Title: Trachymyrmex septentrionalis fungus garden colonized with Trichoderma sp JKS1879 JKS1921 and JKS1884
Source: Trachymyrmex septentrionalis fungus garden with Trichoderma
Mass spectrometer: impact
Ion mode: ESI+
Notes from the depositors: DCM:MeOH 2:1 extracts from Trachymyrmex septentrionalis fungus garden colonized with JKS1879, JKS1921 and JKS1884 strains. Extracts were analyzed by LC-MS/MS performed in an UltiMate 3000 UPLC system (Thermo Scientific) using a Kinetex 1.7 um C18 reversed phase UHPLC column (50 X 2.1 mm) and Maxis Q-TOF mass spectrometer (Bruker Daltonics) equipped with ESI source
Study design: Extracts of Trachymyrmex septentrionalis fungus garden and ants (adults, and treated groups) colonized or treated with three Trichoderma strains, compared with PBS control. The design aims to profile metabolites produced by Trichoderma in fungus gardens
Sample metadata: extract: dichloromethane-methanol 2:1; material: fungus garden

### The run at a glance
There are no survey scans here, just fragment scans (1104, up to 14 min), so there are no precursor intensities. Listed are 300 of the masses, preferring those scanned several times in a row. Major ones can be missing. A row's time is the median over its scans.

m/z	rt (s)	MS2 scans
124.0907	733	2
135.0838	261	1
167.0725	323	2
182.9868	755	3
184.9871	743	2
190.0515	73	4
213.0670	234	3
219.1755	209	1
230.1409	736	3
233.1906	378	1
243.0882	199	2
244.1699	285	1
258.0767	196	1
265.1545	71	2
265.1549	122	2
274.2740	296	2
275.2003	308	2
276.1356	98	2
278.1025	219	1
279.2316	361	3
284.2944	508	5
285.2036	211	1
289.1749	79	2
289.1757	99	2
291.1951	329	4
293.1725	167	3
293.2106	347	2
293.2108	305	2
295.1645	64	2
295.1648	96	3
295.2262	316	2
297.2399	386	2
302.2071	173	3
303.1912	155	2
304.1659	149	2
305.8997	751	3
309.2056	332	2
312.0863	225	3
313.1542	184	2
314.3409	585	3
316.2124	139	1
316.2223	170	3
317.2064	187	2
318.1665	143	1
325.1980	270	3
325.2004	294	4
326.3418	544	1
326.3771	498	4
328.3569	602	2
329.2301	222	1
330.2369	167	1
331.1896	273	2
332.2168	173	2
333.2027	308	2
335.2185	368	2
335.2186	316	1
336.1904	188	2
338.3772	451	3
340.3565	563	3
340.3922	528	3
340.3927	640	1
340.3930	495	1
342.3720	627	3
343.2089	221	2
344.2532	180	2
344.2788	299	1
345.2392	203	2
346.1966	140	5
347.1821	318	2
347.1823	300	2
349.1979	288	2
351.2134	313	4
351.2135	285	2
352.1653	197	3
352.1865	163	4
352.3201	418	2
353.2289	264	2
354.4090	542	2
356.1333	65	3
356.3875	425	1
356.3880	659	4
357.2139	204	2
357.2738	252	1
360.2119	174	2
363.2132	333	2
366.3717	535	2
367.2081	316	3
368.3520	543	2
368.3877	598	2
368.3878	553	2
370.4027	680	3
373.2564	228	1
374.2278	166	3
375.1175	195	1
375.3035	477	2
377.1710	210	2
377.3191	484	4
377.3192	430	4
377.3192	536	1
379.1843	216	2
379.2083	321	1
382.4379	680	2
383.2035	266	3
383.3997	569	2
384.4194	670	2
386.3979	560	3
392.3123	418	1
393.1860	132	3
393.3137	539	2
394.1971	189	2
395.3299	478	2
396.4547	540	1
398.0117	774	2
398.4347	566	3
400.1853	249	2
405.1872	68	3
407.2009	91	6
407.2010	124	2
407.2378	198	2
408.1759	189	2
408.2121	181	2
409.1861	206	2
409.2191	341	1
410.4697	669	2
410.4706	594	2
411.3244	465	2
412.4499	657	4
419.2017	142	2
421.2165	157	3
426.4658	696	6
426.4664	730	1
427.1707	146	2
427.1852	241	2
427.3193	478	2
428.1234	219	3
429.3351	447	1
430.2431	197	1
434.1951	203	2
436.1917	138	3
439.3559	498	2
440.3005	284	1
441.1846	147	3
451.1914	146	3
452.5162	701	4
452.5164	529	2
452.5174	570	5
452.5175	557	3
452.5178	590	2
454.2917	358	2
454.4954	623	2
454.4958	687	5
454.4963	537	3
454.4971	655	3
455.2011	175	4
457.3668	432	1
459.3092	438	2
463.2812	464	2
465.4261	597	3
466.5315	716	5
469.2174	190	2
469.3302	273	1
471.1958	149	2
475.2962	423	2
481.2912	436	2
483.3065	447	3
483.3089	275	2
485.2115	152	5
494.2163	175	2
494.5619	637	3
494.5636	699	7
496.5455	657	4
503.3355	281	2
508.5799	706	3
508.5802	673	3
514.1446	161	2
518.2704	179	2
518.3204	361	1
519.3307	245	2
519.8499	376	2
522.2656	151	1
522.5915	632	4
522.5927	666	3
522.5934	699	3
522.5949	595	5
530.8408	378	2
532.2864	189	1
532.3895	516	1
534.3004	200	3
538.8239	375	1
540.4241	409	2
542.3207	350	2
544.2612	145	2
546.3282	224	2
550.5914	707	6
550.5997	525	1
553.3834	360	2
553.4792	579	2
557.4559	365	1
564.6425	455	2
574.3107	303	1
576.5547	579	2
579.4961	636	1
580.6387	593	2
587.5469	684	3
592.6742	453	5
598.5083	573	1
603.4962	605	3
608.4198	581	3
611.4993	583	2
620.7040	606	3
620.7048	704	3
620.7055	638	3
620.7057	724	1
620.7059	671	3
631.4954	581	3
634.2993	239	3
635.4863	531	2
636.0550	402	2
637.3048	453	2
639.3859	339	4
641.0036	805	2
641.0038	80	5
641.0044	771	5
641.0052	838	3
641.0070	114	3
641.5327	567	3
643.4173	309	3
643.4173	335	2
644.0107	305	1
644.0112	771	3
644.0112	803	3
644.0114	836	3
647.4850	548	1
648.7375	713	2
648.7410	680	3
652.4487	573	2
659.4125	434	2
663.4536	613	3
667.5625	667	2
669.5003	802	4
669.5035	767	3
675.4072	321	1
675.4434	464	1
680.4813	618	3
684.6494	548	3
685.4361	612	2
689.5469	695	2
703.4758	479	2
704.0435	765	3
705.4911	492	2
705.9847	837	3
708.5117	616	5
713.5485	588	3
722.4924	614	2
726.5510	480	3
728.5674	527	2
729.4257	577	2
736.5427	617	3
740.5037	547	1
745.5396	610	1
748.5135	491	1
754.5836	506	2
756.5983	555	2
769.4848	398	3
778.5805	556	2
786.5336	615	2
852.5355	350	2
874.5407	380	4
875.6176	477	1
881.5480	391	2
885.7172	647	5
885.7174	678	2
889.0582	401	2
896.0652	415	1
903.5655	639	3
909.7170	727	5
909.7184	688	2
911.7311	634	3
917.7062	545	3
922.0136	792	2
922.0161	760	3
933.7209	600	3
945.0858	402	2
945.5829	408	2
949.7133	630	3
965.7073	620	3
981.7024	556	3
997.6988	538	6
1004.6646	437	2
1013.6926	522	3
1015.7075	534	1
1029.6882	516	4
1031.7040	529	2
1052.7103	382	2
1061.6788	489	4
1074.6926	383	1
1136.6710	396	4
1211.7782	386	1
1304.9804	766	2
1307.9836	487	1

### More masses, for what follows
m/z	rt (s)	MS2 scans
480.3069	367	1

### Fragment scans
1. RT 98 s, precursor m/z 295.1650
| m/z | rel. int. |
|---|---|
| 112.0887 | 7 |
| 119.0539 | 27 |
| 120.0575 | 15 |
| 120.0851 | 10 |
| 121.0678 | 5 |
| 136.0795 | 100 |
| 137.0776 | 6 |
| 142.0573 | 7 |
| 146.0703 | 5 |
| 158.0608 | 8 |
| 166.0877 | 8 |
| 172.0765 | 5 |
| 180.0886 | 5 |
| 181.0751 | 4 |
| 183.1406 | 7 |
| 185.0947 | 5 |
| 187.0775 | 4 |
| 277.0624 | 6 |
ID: C15H23N2O4+; most likely C15H22N2O4 as [M+H]+. No structure assigned. Much of the strong signal is not assigned to this ion.

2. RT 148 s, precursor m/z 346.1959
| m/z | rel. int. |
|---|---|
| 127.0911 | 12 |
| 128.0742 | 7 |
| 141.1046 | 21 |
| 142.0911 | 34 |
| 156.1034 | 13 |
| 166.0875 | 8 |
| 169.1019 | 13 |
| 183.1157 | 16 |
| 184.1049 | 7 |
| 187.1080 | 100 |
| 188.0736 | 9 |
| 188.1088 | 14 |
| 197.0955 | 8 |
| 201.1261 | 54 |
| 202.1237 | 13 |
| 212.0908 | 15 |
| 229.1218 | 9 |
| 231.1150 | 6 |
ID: C15H28N3O6+; most likely C15H27N3O6 as [M+H]+. No structure assigned. (p = 0.96).
Assigned peaks: 231.1150 = C13H15N2O2+ | 202.1237 = C13H16NO+ | 201.1261 = C12H15N3+• | 187.1080 = C8H15N2O3+ | 169.1019 = C13H13+ | 166.0875 = C9H12NO2+ | 156.1034 = C8H14NO2+

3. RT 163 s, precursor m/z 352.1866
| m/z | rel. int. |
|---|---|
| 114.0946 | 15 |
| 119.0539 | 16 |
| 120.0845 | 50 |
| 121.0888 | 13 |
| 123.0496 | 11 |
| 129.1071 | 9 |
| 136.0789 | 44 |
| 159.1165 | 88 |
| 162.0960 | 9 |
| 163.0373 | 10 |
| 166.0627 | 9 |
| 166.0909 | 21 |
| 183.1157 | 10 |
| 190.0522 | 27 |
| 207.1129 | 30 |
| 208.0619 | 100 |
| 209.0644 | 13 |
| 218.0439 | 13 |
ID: C17H26N3O5+; most likely C17H25N3O5 as [M+H]+. No structure assigned. (p = 0.85).
Chance of each structure for C17H25N3O5 [M+H]+: Ser-Val-Phe, CC(C)C(NC(=O)C(N)CO)C(=O)NC(Cc1ccccc1)C(=O)O (0.23) | Ser-Phe-Val, CC(C)C(NC(=O)C(Cc1ccccc1)NC(=O)C(N)CO)C(=O)O (0.06) | Val-Ser-Phe, CC(C)C(N)C(=O)NC(CO)C(=O)NC(Cc1ccccc1)C(=O)O (0.04) | Phe-Ser-Val, CC(C)C(NC(=O)C(CO)NC(=O)C(N)Cc1ccccc1)C(=O)O (0.03) | not listed (0.64)
Assigned peaks: 208.0619 = C10H10NO4+ | 207.1129 = C11H15N2O2+ | 190.0522 = C10H8NO3+ | 166.0627 = C7H8N3O2+ | 163.0373 = C7H5N3O2+• | 159.1165 = C12H15+

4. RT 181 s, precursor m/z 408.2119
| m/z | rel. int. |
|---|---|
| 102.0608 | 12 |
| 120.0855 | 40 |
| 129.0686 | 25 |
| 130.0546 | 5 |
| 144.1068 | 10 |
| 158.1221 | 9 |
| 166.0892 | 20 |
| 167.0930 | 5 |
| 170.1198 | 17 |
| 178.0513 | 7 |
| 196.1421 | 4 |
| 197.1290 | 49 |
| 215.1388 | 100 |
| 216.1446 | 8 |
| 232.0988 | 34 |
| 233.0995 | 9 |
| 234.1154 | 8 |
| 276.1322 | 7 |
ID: [M+H]+ of C20H29N3O6; a weak lead is Glu-Ile-Phe, CCC(C)C(NC(=O)C(N)CCC(=O)O)C(=O)NC(Cc1ccccc1)C(=O)O or something close to it. (p = 0.52).
Chance of each structure for C20H29N3O6 [M+H]+: Glu-Ile-Phe, CCC(C)C(NC(=O)C(N)CCC(=O)O)C(=O)NC(Cc1ccccc1)C(=O)O (0.23) | Glu-Leu-Phe, CC(C)CC(NC(=O)C(N)CCC(=O)O)C(=O)NC(Cc1ccccc1)C(=O)O (0.05) | not listed (0.72)
Assigned peaks: 234.1154 = C13H16NO3+ | 232.0988 = C13H14NO3+ | 215.1388 = C10H19N2O3+ | 197.1290 = C10H17N2O2+ | 178.0513 = C9H8NO3+ | 170.1198 = C9H16NO2+

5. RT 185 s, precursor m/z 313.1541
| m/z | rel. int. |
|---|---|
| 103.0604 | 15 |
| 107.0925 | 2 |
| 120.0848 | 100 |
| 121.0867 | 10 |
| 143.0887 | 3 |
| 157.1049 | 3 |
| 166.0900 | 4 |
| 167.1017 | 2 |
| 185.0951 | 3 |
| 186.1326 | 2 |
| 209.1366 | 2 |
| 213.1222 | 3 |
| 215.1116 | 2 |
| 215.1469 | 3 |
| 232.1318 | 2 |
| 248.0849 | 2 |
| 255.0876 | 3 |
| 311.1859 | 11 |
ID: [M+H]+ of C18H20N2O3; a weak lead is Phe-Phe, NC(Cc1ccccc1)C(=O)NC(Cc1ccccc1)C(=O)O or something close to it. Much of the strong signal is not assigned to this ion.

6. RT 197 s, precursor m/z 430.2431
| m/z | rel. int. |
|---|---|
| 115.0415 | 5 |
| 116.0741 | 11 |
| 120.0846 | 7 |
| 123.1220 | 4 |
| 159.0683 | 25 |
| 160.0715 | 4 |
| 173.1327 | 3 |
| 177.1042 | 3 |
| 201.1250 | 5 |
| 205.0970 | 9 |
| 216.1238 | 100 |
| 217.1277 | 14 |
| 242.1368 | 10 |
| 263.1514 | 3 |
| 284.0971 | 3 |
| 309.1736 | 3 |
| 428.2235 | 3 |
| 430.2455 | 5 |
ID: Tentatively COC(=O)CCC(=O)OCCN1C(C)(C)CC(OC(=O)CCC(=O)OC)CC1(C)C (C21H35NO8, [M+H]+). A better scan would help confirm this. (p = 0.60).
Chance of each structure for C21H35NO8 [M+H]+: COC(=O)CCC(=O)OCCN1C(C)(C)CC(OC(=O)CCC(=O)OC)CC1(C)C (0.60) | not listed (0.40)
Assigned peaks: 430.2455 = precursor | 216.1238 = C10H18NO4+ | 159.0683 = C10H9NO+•

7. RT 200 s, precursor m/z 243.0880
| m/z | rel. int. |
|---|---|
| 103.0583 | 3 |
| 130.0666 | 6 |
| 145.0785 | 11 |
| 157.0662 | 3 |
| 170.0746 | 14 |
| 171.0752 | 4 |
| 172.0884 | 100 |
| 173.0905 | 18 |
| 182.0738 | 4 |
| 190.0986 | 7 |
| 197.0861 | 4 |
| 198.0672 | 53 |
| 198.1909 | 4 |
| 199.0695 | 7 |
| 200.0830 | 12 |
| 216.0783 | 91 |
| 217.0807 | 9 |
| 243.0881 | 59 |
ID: lumichrome, C12H10N4O2, [M+H]+, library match (level 2). SMILES Cc1cc2nc3nc(O)nc(O)c3nc2cc1C Regioisomers cannot be ruled out by MS2.
Assigned peaks: 243.0881 = precursor | 216.0783 = C11H10N3O2+ (HCN lost) | 200.0830 = C11H10N3O+ (HNCO lost) | 198.0672 = C11H8N3O+ (CH3NO lost) | 172.0884 = C10H10N3+ (C2HNO2 lost) | 130.0666 = C9H8N+

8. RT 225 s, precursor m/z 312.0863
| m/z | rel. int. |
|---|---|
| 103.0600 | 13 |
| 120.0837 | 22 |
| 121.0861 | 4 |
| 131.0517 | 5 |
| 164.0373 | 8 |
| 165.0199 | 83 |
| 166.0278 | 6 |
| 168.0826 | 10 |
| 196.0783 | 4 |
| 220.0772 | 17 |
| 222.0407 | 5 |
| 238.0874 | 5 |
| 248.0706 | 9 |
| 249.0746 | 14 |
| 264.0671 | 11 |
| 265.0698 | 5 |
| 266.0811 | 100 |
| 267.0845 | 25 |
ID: C17H14NO5+; most likely C17H13NO5 as [M+H]+. No structure assigned. (p = 0.94).
Assigned peaks: 266.0811 = C16H12NO3+ (CH2O2 lost) | 264.0671 = C16H10NO3+ (CH4O2 lost) | 248.0706 = C16H10NO2+ (CH2O2 + H2O lost) | 238.0874 = C15H12NO2+ (C2H2O3 lost) | 222.0407 = C10H8NO5+ (C7H6 lost) | 220.0772 = C15H10NO+ (C2H4O4 lost) | 168.0826 = C12H10N+ | 165.0199 = C8H5O4+

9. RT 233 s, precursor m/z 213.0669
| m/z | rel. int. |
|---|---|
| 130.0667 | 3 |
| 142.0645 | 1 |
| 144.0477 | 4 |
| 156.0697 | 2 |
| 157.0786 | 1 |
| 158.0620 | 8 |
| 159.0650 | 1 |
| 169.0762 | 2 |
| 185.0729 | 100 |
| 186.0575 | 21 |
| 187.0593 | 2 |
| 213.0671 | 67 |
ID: Putatively 2-Amino-3H-phenoxazin-3-one (C12H8N2O2, [M+H]+): Nc1cc2nc3ccccc3oc-2cc1=O.
Assigned peaks: 213.0671 = precursor | 185.0729 = C11H9N2O+ (CO lost) | 169.0762 = C11H9N2+ (CO2 lost) | 158.0620 = C10H8NO+ (C2HNO lost) | 130.0667 = C9H8N+ (C3HNO2 lost)

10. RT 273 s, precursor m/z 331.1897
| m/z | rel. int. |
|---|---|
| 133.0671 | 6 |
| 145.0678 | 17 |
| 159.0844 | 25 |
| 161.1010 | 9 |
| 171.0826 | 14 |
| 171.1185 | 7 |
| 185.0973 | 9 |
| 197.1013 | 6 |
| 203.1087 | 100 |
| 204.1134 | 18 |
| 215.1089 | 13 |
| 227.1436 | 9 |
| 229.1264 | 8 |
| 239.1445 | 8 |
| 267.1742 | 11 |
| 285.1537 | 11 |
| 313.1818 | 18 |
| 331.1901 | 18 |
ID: [M+H]+ of C20H26O4; probably 15-Hydroxy-7-oxodehydroabietic acid, CC(C)(O)c1ccc2c(c1)C(=O)CC1C(C)(C(=O)O)CCCC21C or a near isomer. (p = 0.72). Class: Prenol lipids.
Chance of each structure for C20H26O4 [M+H]+: 15-Hydroxy-7-oxodehydroabietic acid, CC(C)(O)c1ccc2c(c1)C(=O)CC1C(C)(C(=O)O)CCCC21C (0.32) | not listed (0.68)
Assigned peaks: 331.1901 = precursor | 313.1818 = C20H25O3+ (H2O lost) | 267.1742 = C19H23O+ (CH2O2 + H2O lost) | 239.1445 = C17H19O+ (C3H8O3 lost) | 227.1436 = C16H19O+ | 215.1089 = C14H15O2+ | 203.1087 = C13H15O2+ | 185.0973 = C13H13O+ | 171.1185 = C13H15+ | 171.0826 = C12H11O+

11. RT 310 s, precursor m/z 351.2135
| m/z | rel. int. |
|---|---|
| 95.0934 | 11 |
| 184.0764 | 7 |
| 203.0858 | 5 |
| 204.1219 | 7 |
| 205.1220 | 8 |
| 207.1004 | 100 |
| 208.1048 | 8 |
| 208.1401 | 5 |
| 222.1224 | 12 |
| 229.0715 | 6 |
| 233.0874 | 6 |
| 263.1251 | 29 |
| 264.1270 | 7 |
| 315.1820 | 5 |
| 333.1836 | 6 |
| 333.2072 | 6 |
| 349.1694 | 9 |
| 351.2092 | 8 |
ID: Tentatively the lipid FA 18:2;O3 (C18H32O5, [M+Na]+). A better scan would help confirm this. (p = 0.66).
Assigned peaks: 333.2072 = C18H30NaO4+ (H2O lost) | 263.1251 = C13H20NaO4+ (C5H12O lost) | 207.1004 = C10H16NaO3+ | 205.1220 = C11H18NaO2+

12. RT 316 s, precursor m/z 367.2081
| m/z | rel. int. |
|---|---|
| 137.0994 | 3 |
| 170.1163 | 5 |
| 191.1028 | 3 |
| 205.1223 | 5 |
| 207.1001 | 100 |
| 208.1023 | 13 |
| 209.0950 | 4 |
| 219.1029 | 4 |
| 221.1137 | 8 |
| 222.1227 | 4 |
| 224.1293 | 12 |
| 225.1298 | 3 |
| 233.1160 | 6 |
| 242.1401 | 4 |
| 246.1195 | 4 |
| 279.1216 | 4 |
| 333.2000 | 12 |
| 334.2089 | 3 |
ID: Tentatively the lipid FA 18:2;O4 (C18H32O6, [M+Na]+). A better scan would help confirm this. (p = 0.51).
Assigned peaks: 279.1216 = C13H20NaO5+ (C5H12O lost) | 233.1160 = C12H18NaO3+ | 207.1001 = C10H16NaO3+ | 205.1223 = C11H18NaO2+

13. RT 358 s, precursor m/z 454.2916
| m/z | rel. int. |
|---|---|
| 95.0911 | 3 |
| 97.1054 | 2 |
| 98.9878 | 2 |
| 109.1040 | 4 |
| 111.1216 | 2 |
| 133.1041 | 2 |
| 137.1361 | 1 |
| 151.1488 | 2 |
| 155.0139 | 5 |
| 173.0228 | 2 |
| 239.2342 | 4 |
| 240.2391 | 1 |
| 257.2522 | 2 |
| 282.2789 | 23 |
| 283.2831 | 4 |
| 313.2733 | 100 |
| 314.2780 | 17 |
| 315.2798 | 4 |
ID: lysophosphatidylethanolamine; LPE 16:0; C21H44NO7P; [M+H]+.
Assigned peaks: 313.2733 = C19H37O3+ | 282.2789 = C18H36NO+

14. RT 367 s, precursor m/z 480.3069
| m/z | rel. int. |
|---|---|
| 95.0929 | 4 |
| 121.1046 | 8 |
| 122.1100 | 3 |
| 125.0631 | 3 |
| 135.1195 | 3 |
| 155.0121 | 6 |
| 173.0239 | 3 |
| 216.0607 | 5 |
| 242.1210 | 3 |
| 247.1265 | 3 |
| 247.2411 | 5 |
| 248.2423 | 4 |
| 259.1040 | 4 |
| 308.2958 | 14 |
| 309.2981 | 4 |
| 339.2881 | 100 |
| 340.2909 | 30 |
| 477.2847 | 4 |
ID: Lipid: LPE 18:1 (C23H46NO7P, [M+H]+). The chain is known only by its carbons and double bonds.
Assigned peaks: 308.2958 = C20H38NO+ | 155.0121 = C3H8O5P+

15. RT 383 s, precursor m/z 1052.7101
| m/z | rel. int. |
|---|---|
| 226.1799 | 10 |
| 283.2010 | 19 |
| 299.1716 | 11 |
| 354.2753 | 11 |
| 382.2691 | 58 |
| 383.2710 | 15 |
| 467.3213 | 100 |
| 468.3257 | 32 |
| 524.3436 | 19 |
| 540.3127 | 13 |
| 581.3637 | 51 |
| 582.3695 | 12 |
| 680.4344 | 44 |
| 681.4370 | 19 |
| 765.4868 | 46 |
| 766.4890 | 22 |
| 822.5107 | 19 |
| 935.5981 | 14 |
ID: [M+H]+ of C51H93N11O12; a weak lead is CCCCCCCC(=O)NC(C)(CC)C(=O)NCC(=O)NC(C(=O)NC(C)(C)C(=O)NCC(=O)NCC(=O)NC(C(=O)NC(C)(C)C(=O)NCC(=O)NC(C(=O)NC(CO)CC(C)C)C(C)CC)C(C)C)C(C)C or something close to it. (p = 0.52).
Chance of each structure for C51H93N11O12 [M+H]+: CCCCCCCC(=O)NC(C)(CC)C(=O)NCC(=O)NC(C(=O)NC(C)(C)C(=O)NCC(=O)NCC(=O)NC(C(=O)NC(C)(C)C(=O)NCC(=O)NC(C(=O)NC(CO)CC(C)C)C(C)CC)C(C)C)C(C)C (0.31) | Hypocrin NPDG G, CCCCCCCC(=O)NC(C)(C)C(=O)NCC(=O)NC(CC(C)C)C(=O)NC(C)(C)C(=O)NCC(=O)NCC(=O)NC(C(=O)NC(C)(C)C(=O)NCC(=O)NC(C(=O)NC(CO)CC(C)C)C(C)CC)C(C)C (0.04) | not listed (0.65)
Assigned peaks: 935.5981 = C45H79N10O11+

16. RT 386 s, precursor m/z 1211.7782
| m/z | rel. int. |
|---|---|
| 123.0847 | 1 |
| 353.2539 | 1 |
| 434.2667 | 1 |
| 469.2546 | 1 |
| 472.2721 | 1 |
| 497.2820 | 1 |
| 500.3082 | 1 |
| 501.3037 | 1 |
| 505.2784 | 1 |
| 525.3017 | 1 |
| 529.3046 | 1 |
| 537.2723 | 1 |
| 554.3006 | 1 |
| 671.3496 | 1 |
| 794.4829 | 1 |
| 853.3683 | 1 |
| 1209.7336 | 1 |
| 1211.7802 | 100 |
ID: [M+Na]+ of C59H104N12O13; a weak lead is Trichorozin-IV, CCC(C)C(NC(=O)C(CCC(N)=O)NC(=O)C(C)(C)NC(C)=O)C(=O)NC(CC(C)C)C(=O)NC(C)(C)C(=O)N1CCCC1C(=O)NC(C(=O)NC(CC(C)C)C(=O)NC(C)(C)C(=O)N1CCCC1C(=O)NC(CO)CC(C)C)C(C)CC or something close to it. Another ion of the same compound would help confirm this. (p = 0.51)

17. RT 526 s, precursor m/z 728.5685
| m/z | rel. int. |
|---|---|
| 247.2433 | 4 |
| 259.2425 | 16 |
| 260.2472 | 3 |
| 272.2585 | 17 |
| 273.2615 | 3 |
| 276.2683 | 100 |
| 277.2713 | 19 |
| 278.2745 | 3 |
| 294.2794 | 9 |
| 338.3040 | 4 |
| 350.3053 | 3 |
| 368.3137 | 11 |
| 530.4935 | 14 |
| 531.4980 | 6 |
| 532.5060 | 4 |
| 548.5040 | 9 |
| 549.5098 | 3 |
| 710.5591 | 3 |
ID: Lipid HexCer 35:2;O3 (C41H77NO9, [M+H]+); chains and positions are not fixed. (p = 0.96).
Assigned peaks: 548.5040 = C35H66NO3+ | 294.2794 = C19H36NO+ | 276.2683 = C19H34N+ | 272.2585 = C16H34NO2+ | 259.2425 = C19H31+

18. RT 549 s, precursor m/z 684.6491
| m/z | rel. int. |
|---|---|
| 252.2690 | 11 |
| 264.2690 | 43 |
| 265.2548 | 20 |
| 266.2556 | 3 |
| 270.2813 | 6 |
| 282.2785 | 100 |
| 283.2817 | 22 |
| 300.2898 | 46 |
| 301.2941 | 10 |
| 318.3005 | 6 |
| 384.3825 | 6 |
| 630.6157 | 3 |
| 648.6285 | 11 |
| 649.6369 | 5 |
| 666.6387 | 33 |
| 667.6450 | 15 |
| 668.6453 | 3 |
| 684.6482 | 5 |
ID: Tentatively the lipid Cer 42:0;O4 (C42H85NO5, [M+H]+). (p = 0.53).
Assigned peaks: 684.6482 = precursor | 666.6387 = C42H84NO4+ (H2O lost) | 648.6285 = C42H82NO3+ (2 H2O lost) | 318.3005 = C18H40NO3+ | 300.2898 = C18H38NO2+ | 282.2785 = C18H36NO+ | 270.2813 = C17H36NO+ | 265.2548 = C18H33O+ | 264.2690 = C18H34N+ | 252.2690 = C17H34N+

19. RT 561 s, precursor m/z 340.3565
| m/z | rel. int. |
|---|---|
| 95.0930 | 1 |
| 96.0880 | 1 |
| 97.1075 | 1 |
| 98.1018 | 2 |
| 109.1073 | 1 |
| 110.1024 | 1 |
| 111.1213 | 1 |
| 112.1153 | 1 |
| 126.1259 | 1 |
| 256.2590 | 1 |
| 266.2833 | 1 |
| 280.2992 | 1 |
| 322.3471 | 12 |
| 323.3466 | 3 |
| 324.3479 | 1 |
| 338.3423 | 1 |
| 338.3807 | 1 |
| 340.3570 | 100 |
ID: C22H46NO+; most likely C22H45NO as [M+H]+. No structure assigned. (p = 0.89).
Chance of each structure for C22H45NO [M+H]+: 2-[[(Z)-icos-11-enyl]amino]ethanol, CCCCCCCCC=CCCCCCCCCCCNCCO (0.28) | 3-(nonadec-1-enylamino)propan-1-ol, CCCCCCCCCCCCCCCCCC=CNCCCO (0.06) | CCCCCCCCCCCCCCCCC1CCC(O)C(C)N1 (in silico) (0.03) | not listed (0.63)
Assigned peaks: 340.3570 = precursor | 322.3471 = C22H44N+ (H2O lost)

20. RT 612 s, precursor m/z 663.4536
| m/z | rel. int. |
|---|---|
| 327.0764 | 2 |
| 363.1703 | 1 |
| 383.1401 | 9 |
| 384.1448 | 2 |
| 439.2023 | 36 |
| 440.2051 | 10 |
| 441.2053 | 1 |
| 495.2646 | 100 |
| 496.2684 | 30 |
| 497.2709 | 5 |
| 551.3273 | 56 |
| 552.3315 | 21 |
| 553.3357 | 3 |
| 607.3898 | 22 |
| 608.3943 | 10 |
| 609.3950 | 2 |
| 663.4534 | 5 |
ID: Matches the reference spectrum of Tris(2,4-di-tert-butylphenyl)phosphate. Formula C42H63O4P, ion [M+H]+, structure CC(C)(C)c1ccc(OP(=O)(Oc2ccc(C(C)(C)C)cc2C(C)(C)C)Oc2ccc(C(C)(C)C)cc2C(C)(C)C)c(C(C)(C)C)c1. No standard was run, so an isomer is possible.
Assigned peaks: 663.4534 = precursor | 607.3898 = C38H56O4P+ (C4H8 lost) | 551.3273 = C34H48O4P+ | 439.2023 = C26H32O4P+ | 383.1401 = C22H24O4P+

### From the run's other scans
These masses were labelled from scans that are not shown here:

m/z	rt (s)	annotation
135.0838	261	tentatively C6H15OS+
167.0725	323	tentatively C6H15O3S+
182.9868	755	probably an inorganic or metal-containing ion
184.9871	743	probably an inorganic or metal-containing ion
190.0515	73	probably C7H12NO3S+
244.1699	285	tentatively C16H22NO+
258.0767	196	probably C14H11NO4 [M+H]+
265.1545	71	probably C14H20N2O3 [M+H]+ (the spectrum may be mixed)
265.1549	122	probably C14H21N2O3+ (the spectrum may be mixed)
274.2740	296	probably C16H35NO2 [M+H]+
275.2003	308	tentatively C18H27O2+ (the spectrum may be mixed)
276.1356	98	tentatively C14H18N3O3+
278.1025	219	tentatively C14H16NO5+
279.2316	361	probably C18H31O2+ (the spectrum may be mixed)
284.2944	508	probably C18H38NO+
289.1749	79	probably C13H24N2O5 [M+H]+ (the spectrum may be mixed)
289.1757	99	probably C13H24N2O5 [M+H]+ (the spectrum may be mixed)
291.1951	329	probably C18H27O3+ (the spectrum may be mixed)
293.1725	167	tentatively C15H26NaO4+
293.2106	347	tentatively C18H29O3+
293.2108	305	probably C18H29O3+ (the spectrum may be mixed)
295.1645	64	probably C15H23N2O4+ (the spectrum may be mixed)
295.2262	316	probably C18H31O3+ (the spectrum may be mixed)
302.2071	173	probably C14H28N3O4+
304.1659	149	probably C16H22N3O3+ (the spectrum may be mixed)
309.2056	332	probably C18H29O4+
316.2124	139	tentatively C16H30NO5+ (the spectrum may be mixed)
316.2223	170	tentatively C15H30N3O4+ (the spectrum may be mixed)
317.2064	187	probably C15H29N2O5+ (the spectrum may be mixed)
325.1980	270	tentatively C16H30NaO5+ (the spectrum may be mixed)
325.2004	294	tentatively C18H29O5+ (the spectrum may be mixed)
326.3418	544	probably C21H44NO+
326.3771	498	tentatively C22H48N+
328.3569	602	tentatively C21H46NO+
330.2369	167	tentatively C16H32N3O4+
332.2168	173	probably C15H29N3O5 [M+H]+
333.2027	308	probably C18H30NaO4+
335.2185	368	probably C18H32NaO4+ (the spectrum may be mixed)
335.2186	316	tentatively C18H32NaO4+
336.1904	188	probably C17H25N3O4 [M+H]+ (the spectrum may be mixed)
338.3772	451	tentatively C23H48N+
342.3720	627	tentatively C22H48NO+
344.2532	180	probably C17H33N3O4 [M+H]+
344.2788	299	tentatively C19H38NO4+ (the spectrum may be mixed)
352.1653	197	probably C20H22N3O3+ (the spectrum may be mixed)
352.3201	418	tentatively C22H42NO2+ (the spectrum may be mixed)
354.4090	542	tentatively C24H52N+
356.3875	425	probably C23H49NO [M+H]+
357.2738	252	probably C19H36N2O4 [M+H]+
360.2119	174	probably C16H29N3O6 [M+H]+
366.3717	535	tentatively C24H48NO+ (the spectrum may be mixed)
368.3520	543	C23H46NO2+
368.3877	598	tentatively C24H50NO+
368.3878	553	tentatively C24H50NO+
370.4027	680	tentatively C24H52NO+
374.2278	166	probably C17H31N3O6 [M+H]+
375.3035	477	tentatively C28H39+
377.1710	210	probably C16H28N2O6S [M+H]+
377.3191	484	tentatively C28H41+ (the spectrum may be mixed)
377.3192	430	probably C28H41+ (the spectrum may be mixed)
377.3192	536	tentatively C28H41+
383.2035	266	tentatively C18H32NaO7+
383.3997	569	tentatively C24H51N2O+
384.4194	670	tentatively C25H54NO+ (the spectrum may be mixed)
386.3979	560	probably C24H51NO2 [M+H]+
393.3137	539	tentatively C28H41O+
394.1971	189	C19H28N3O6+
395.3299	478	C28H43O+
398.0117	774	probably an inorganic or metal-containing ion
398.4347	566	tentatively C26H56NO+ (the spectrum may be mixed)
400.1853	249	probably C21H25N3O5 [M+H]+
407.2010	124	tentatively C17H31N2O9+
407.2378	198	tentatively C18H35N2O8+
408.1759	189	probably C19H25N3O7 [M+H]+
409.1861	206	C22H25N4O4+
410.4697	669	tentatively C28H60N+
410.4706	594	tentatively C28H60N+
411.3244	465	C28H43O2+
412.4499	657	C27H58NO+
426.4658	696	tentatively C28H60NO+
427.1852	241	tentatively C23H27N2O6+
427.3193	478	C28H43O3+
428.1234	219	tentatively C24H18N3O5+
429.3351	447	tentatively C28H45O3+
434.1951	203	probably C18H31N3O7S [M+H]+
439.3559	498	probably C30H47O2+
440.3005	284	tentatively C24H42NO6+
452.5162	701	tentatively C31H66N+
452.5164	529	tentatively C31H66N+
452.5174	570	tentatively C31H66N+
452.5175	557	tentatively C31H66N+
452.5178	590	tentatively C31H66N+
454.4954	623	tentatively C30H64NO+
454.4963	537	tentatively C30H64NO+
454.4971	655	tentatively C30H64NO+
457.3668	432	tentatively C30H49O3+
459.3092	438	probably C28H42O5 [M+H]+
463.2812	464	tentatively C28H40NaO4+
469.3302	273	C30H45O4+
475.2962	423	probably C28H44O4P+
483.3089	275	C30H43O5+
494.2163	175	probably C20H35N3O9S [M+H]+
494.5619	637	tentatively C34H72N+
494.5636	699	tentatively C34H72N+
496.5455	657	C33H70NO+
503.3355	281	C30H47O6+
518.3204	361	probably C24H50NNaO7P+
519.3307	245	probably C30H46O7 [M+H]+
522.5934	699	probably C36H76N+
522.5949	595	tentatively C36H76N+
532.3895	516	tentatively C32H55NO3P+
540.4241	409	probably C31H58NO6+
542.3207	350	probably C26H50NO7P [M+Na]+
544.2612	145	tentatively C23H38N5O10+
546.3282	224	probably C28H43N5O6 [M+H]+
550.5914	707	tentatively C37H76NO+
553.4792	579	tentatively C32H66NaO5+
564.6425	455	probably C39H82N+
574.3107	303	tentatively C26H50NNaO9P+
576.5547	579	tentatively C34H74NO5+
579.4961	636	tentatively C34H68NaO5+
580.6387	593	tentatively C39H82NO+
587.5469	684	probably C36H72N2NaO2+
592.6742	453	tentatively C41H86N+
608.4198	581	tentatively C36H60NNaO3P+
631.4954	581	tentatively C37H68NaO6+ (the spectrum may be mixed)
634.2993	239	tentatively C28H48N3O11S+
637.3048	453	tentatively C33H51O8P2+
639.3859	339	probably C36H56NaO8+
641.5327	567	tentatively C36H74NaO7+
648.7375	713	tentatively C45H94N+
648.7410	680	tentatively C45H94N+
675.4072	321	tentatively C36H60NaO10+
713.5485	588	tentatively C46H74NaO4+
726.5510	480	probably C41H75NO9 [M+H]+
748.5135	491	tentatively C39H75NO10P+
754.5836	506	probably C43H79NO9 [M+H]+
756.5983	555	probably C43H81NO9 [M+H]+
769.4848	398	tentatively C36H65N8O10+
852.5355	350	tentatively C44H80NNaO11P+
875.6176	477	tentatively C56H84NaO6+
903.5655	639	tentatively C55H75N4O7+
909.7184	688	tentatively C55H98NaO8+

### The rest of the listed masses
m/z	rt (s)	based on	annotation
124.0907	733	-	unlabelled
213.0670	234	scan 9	putatively 2-Amino-3H-phenoxazin-3-one, C12H8N2O2 [M+H]+
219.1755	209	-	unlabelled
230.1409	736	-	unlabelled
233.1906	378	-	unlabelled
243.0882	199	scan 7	putatively lumichrome, C12H10N4O2 [M+H]+
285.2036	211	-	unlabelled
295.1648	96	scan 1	probably C15H22N2O4 [M+H]+ (the spectrum may be mixed)
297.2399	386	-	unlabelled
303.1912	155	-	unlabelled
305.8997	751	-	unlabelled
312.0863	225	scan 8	probably C17H13NO5 [M+H]+
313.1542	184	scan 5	tentatively Phe-Phe or an isomer, C18H20N2O3 [M+H]+ (the spectrum may be mixed)
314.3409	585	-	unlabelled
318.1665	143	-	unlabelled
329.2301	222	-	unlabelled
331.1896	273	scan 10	likely 15-Hydroxy-7-oxodehydroabietic acid or an isomer, C20H26O4 [M+H]+
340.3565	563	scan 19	probably C22H45NO [M+H]+
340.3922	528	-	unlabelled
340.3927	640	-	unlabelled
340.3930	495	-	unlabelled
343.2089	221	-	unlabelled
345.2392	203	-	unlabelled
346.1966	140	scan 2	probably C15H27N3O6 [M+H]+
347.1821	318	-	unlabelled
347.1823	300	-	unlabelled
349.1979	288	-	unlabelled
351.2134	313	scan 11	tentatively FA 18:2;O3, C18H32O5 [M+Na]+
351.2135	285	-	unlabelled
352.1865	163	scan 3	probably C17H25N3O5 [M+H]+
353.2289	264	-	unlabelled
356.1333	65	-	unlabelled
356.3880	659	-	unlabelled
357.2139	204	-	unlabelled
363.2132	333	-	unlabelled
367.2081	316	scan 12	tentatively FA 18:2;O4, C18H32O6 [M+Na]+
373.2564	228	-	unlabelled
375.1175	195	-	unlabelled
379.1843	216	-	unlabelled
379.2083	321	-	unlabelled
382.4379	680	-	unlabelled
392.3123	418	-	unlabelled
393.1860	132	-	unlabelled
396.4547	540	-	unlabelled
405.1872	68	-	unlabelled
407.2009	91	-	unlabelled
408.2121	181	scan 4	tentatively Glu-Ile-Phe or an isomer, C20H29N3O6 [M+H]+
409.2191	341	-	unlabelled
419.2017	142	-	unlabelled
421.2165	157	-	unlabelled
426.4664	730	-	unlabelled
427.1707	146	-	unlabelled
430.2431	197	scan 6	tentatively COC(=O)CCC(=O)OCCN1C(C)(C)CC(OC(=O)CCC(=O)OC)CC1(C)C, C21H35NO8 [M+H]+, usually a lab contaminant
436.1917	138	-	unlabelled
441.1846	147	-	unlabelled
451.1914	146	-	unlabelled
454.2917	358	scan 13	LPE 16:0, C21H44NO7P [M+H]+
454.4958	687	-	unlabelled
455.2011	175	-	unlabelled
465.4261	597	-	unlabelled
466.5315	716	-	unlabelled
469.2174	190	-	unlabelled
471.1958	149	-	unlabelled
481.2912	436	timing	probably [M+Na]+ of the molecule that gives 459.3092 (C28H42O5)
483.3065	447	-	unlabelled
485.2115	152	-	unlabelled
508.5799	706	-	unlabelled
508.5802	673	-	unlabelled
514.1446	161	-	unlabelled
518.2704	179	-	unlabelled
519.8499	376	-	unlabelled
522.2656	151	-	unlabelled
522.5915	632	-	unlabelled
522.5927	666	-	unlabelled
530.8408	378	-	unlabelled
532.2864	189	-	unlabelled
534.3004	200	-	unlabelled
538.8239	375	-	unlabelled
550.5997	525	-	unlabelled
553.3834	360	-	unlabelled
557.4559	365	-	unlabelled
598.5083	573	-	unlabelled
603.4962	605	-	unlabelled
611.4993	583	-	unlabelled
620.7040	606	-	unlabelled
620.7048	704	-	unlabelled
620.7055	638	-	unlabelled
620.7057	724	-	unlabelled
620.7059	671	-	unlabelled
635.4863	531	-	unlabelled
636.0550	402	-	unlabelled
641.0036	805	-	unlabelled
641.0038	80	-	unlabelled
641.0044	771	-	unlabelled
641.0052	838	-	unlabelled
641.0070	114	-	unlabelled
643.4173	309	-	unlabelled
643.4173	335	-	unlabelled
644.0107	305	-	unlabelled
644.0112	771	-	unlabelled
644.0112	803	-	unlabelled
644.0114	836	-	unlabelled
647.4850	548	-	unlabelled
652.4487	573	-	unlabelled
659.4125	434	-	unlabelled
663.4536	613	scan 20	putatively Tris(2,4-di-tert-butylphenyl)phosphate, C42H63O4P [M+H]+, usually a lab contaminant
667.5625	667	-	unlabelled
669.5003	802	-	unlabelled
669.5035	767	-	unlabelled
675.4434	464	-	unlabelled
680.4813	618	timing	probably [M+NH4]+ of the molecule that gives 663.4536 (putatively Tris(2,4-di-tert-butylphenyl)phosphate), usually a lab contaminant
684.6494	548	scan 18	tentatively Cer 42:0;O4, C42H85NO5 [M+H]+
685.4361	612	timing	probably [M+Na]+ of the molecule that gives 663.4536 (putatively Tris(2,4-di-tert-butylphenyl)phosphate), usually a lab contaminant
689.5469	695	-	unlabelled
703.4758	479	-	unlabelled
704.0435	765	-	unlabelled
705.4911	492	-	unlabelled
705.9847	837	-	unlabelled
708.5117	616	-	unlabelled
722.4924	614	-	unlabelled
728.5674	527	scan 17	HexCer 35:2;O3, C41H77NO9 [M+H]+
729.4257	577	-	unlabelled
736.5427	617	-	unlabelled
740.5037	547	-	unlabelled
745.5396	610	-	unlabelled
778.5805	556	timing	probably [M+Na]+ of the molecule that gives 756.5983 (C43H81NO9)
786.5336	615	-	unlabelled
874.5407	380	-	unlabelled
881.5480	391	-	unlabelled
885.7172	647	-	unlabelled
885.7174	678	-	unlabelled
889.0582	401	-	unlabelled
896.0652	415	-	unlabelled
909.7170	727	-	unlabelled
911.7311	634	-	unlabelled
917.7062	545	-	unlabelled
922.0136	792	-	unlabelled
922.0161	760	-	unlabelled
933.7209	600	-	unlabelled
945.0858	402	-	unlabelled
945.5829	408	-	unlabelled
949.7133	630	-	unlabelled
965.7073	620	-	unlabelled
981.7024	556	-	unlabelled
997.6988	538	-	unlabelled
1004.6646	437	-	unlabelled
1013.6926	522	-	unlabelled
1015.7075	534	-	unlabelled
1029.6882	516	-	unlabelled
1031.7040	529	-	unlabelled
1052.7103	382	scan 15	tentatively CCCCCCCC(=O)NC(C)(CC)C(=O)NCC(=O)NC(C(=O)NC(C)(C)C(=O)NCC(=O)NCC(=O)NC(C(=O)NC(C)(C)C(=O)NCC(=O)NC(C(=O)NC(CO)CC(C)C)C(C)CC)C(C)C)C(C)C or an isomer, C51H93N11O12 [M+H]+
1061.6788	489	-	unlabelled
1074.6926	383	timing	probably [M+Na]+ of the molecule that gives 1052.7103 (C51H93N11O12)
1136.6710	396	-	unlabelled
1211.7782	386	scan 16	tentatively Trichorozin-IV or an isomer, C59H104N12O13 [M+Na]+
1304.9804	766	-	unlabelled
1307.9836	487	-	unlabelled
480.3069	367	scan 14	LPE 18:1, C23H46NO7P [M+H]+

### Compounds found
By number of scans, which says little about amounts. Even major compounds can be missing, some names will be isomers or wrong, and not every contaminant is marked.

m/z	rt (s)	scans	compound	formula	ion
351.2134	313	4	tentatively FA 18:2;O3	C18H32O5	[M+Na]+
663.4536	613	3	putatively Tris(2,4-di-tert-butylphenyl)phosphate, usually a lab contaminant	C42H63O4P	[M+H]+
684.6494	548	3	tentatively Cer 42:0;O4	C42H85NO5	[M+H]+
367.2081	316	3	tentatively FA 18:2;O4	C18H32O6	[M+Na]+
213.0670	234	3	putatively 2-Amino-3H-phenoxazin-3-one	C12H8N2O2	[M+H]+
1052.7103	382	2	tentatively CCCCCCCC(=O)NC(C)(CC)C(=O)NCC(=O)NC(C(=O)NC(C)(C)C(=O)NCC(=O)NCC(=O)NC(C(=O)NC(C)(C)C(=O)NCC(=O)NC(C(=O)NC(CO)CC(C)C)C(C)CC)C(C)C)C(C)C or an isomer	C51H93N11O12	[M+H]+
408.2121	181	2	tentatively Glu-Ile-Phe or an isomer	C20H29N3O6	[M+H]+
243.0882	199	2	putatively lumichrome	C12H10N4O2	[M+H]+
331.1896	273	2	likely 15-Hydroxy-7-oxodehydroabietic acid or an isomer	C20H26O4	[M+H]+
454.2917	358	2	LPE 16:0	C21H44NO7P	[M+H]+
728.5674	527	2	HexCer 35:2;O3	C41H77NO9	[M+H]+
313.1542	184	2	tentatively Phe-Phe or an isomer (the spectrum may be mixed)	C18H20N2O3	[M+H]+
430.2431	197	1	tentatively COC(=O)CCC(=O)OCCN1C(C)(C)CC(OC(=O)CCC(=O)OC)CC1(C)C, usually a lab contaminant	C21H35NO8	[M+H]+
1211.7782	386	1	tentatively Trichorozin-IV or an isomer	C59H104N12O13	[M+Na]+
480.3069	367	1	LPE 18:1	C23H46NO7P	[M+H]+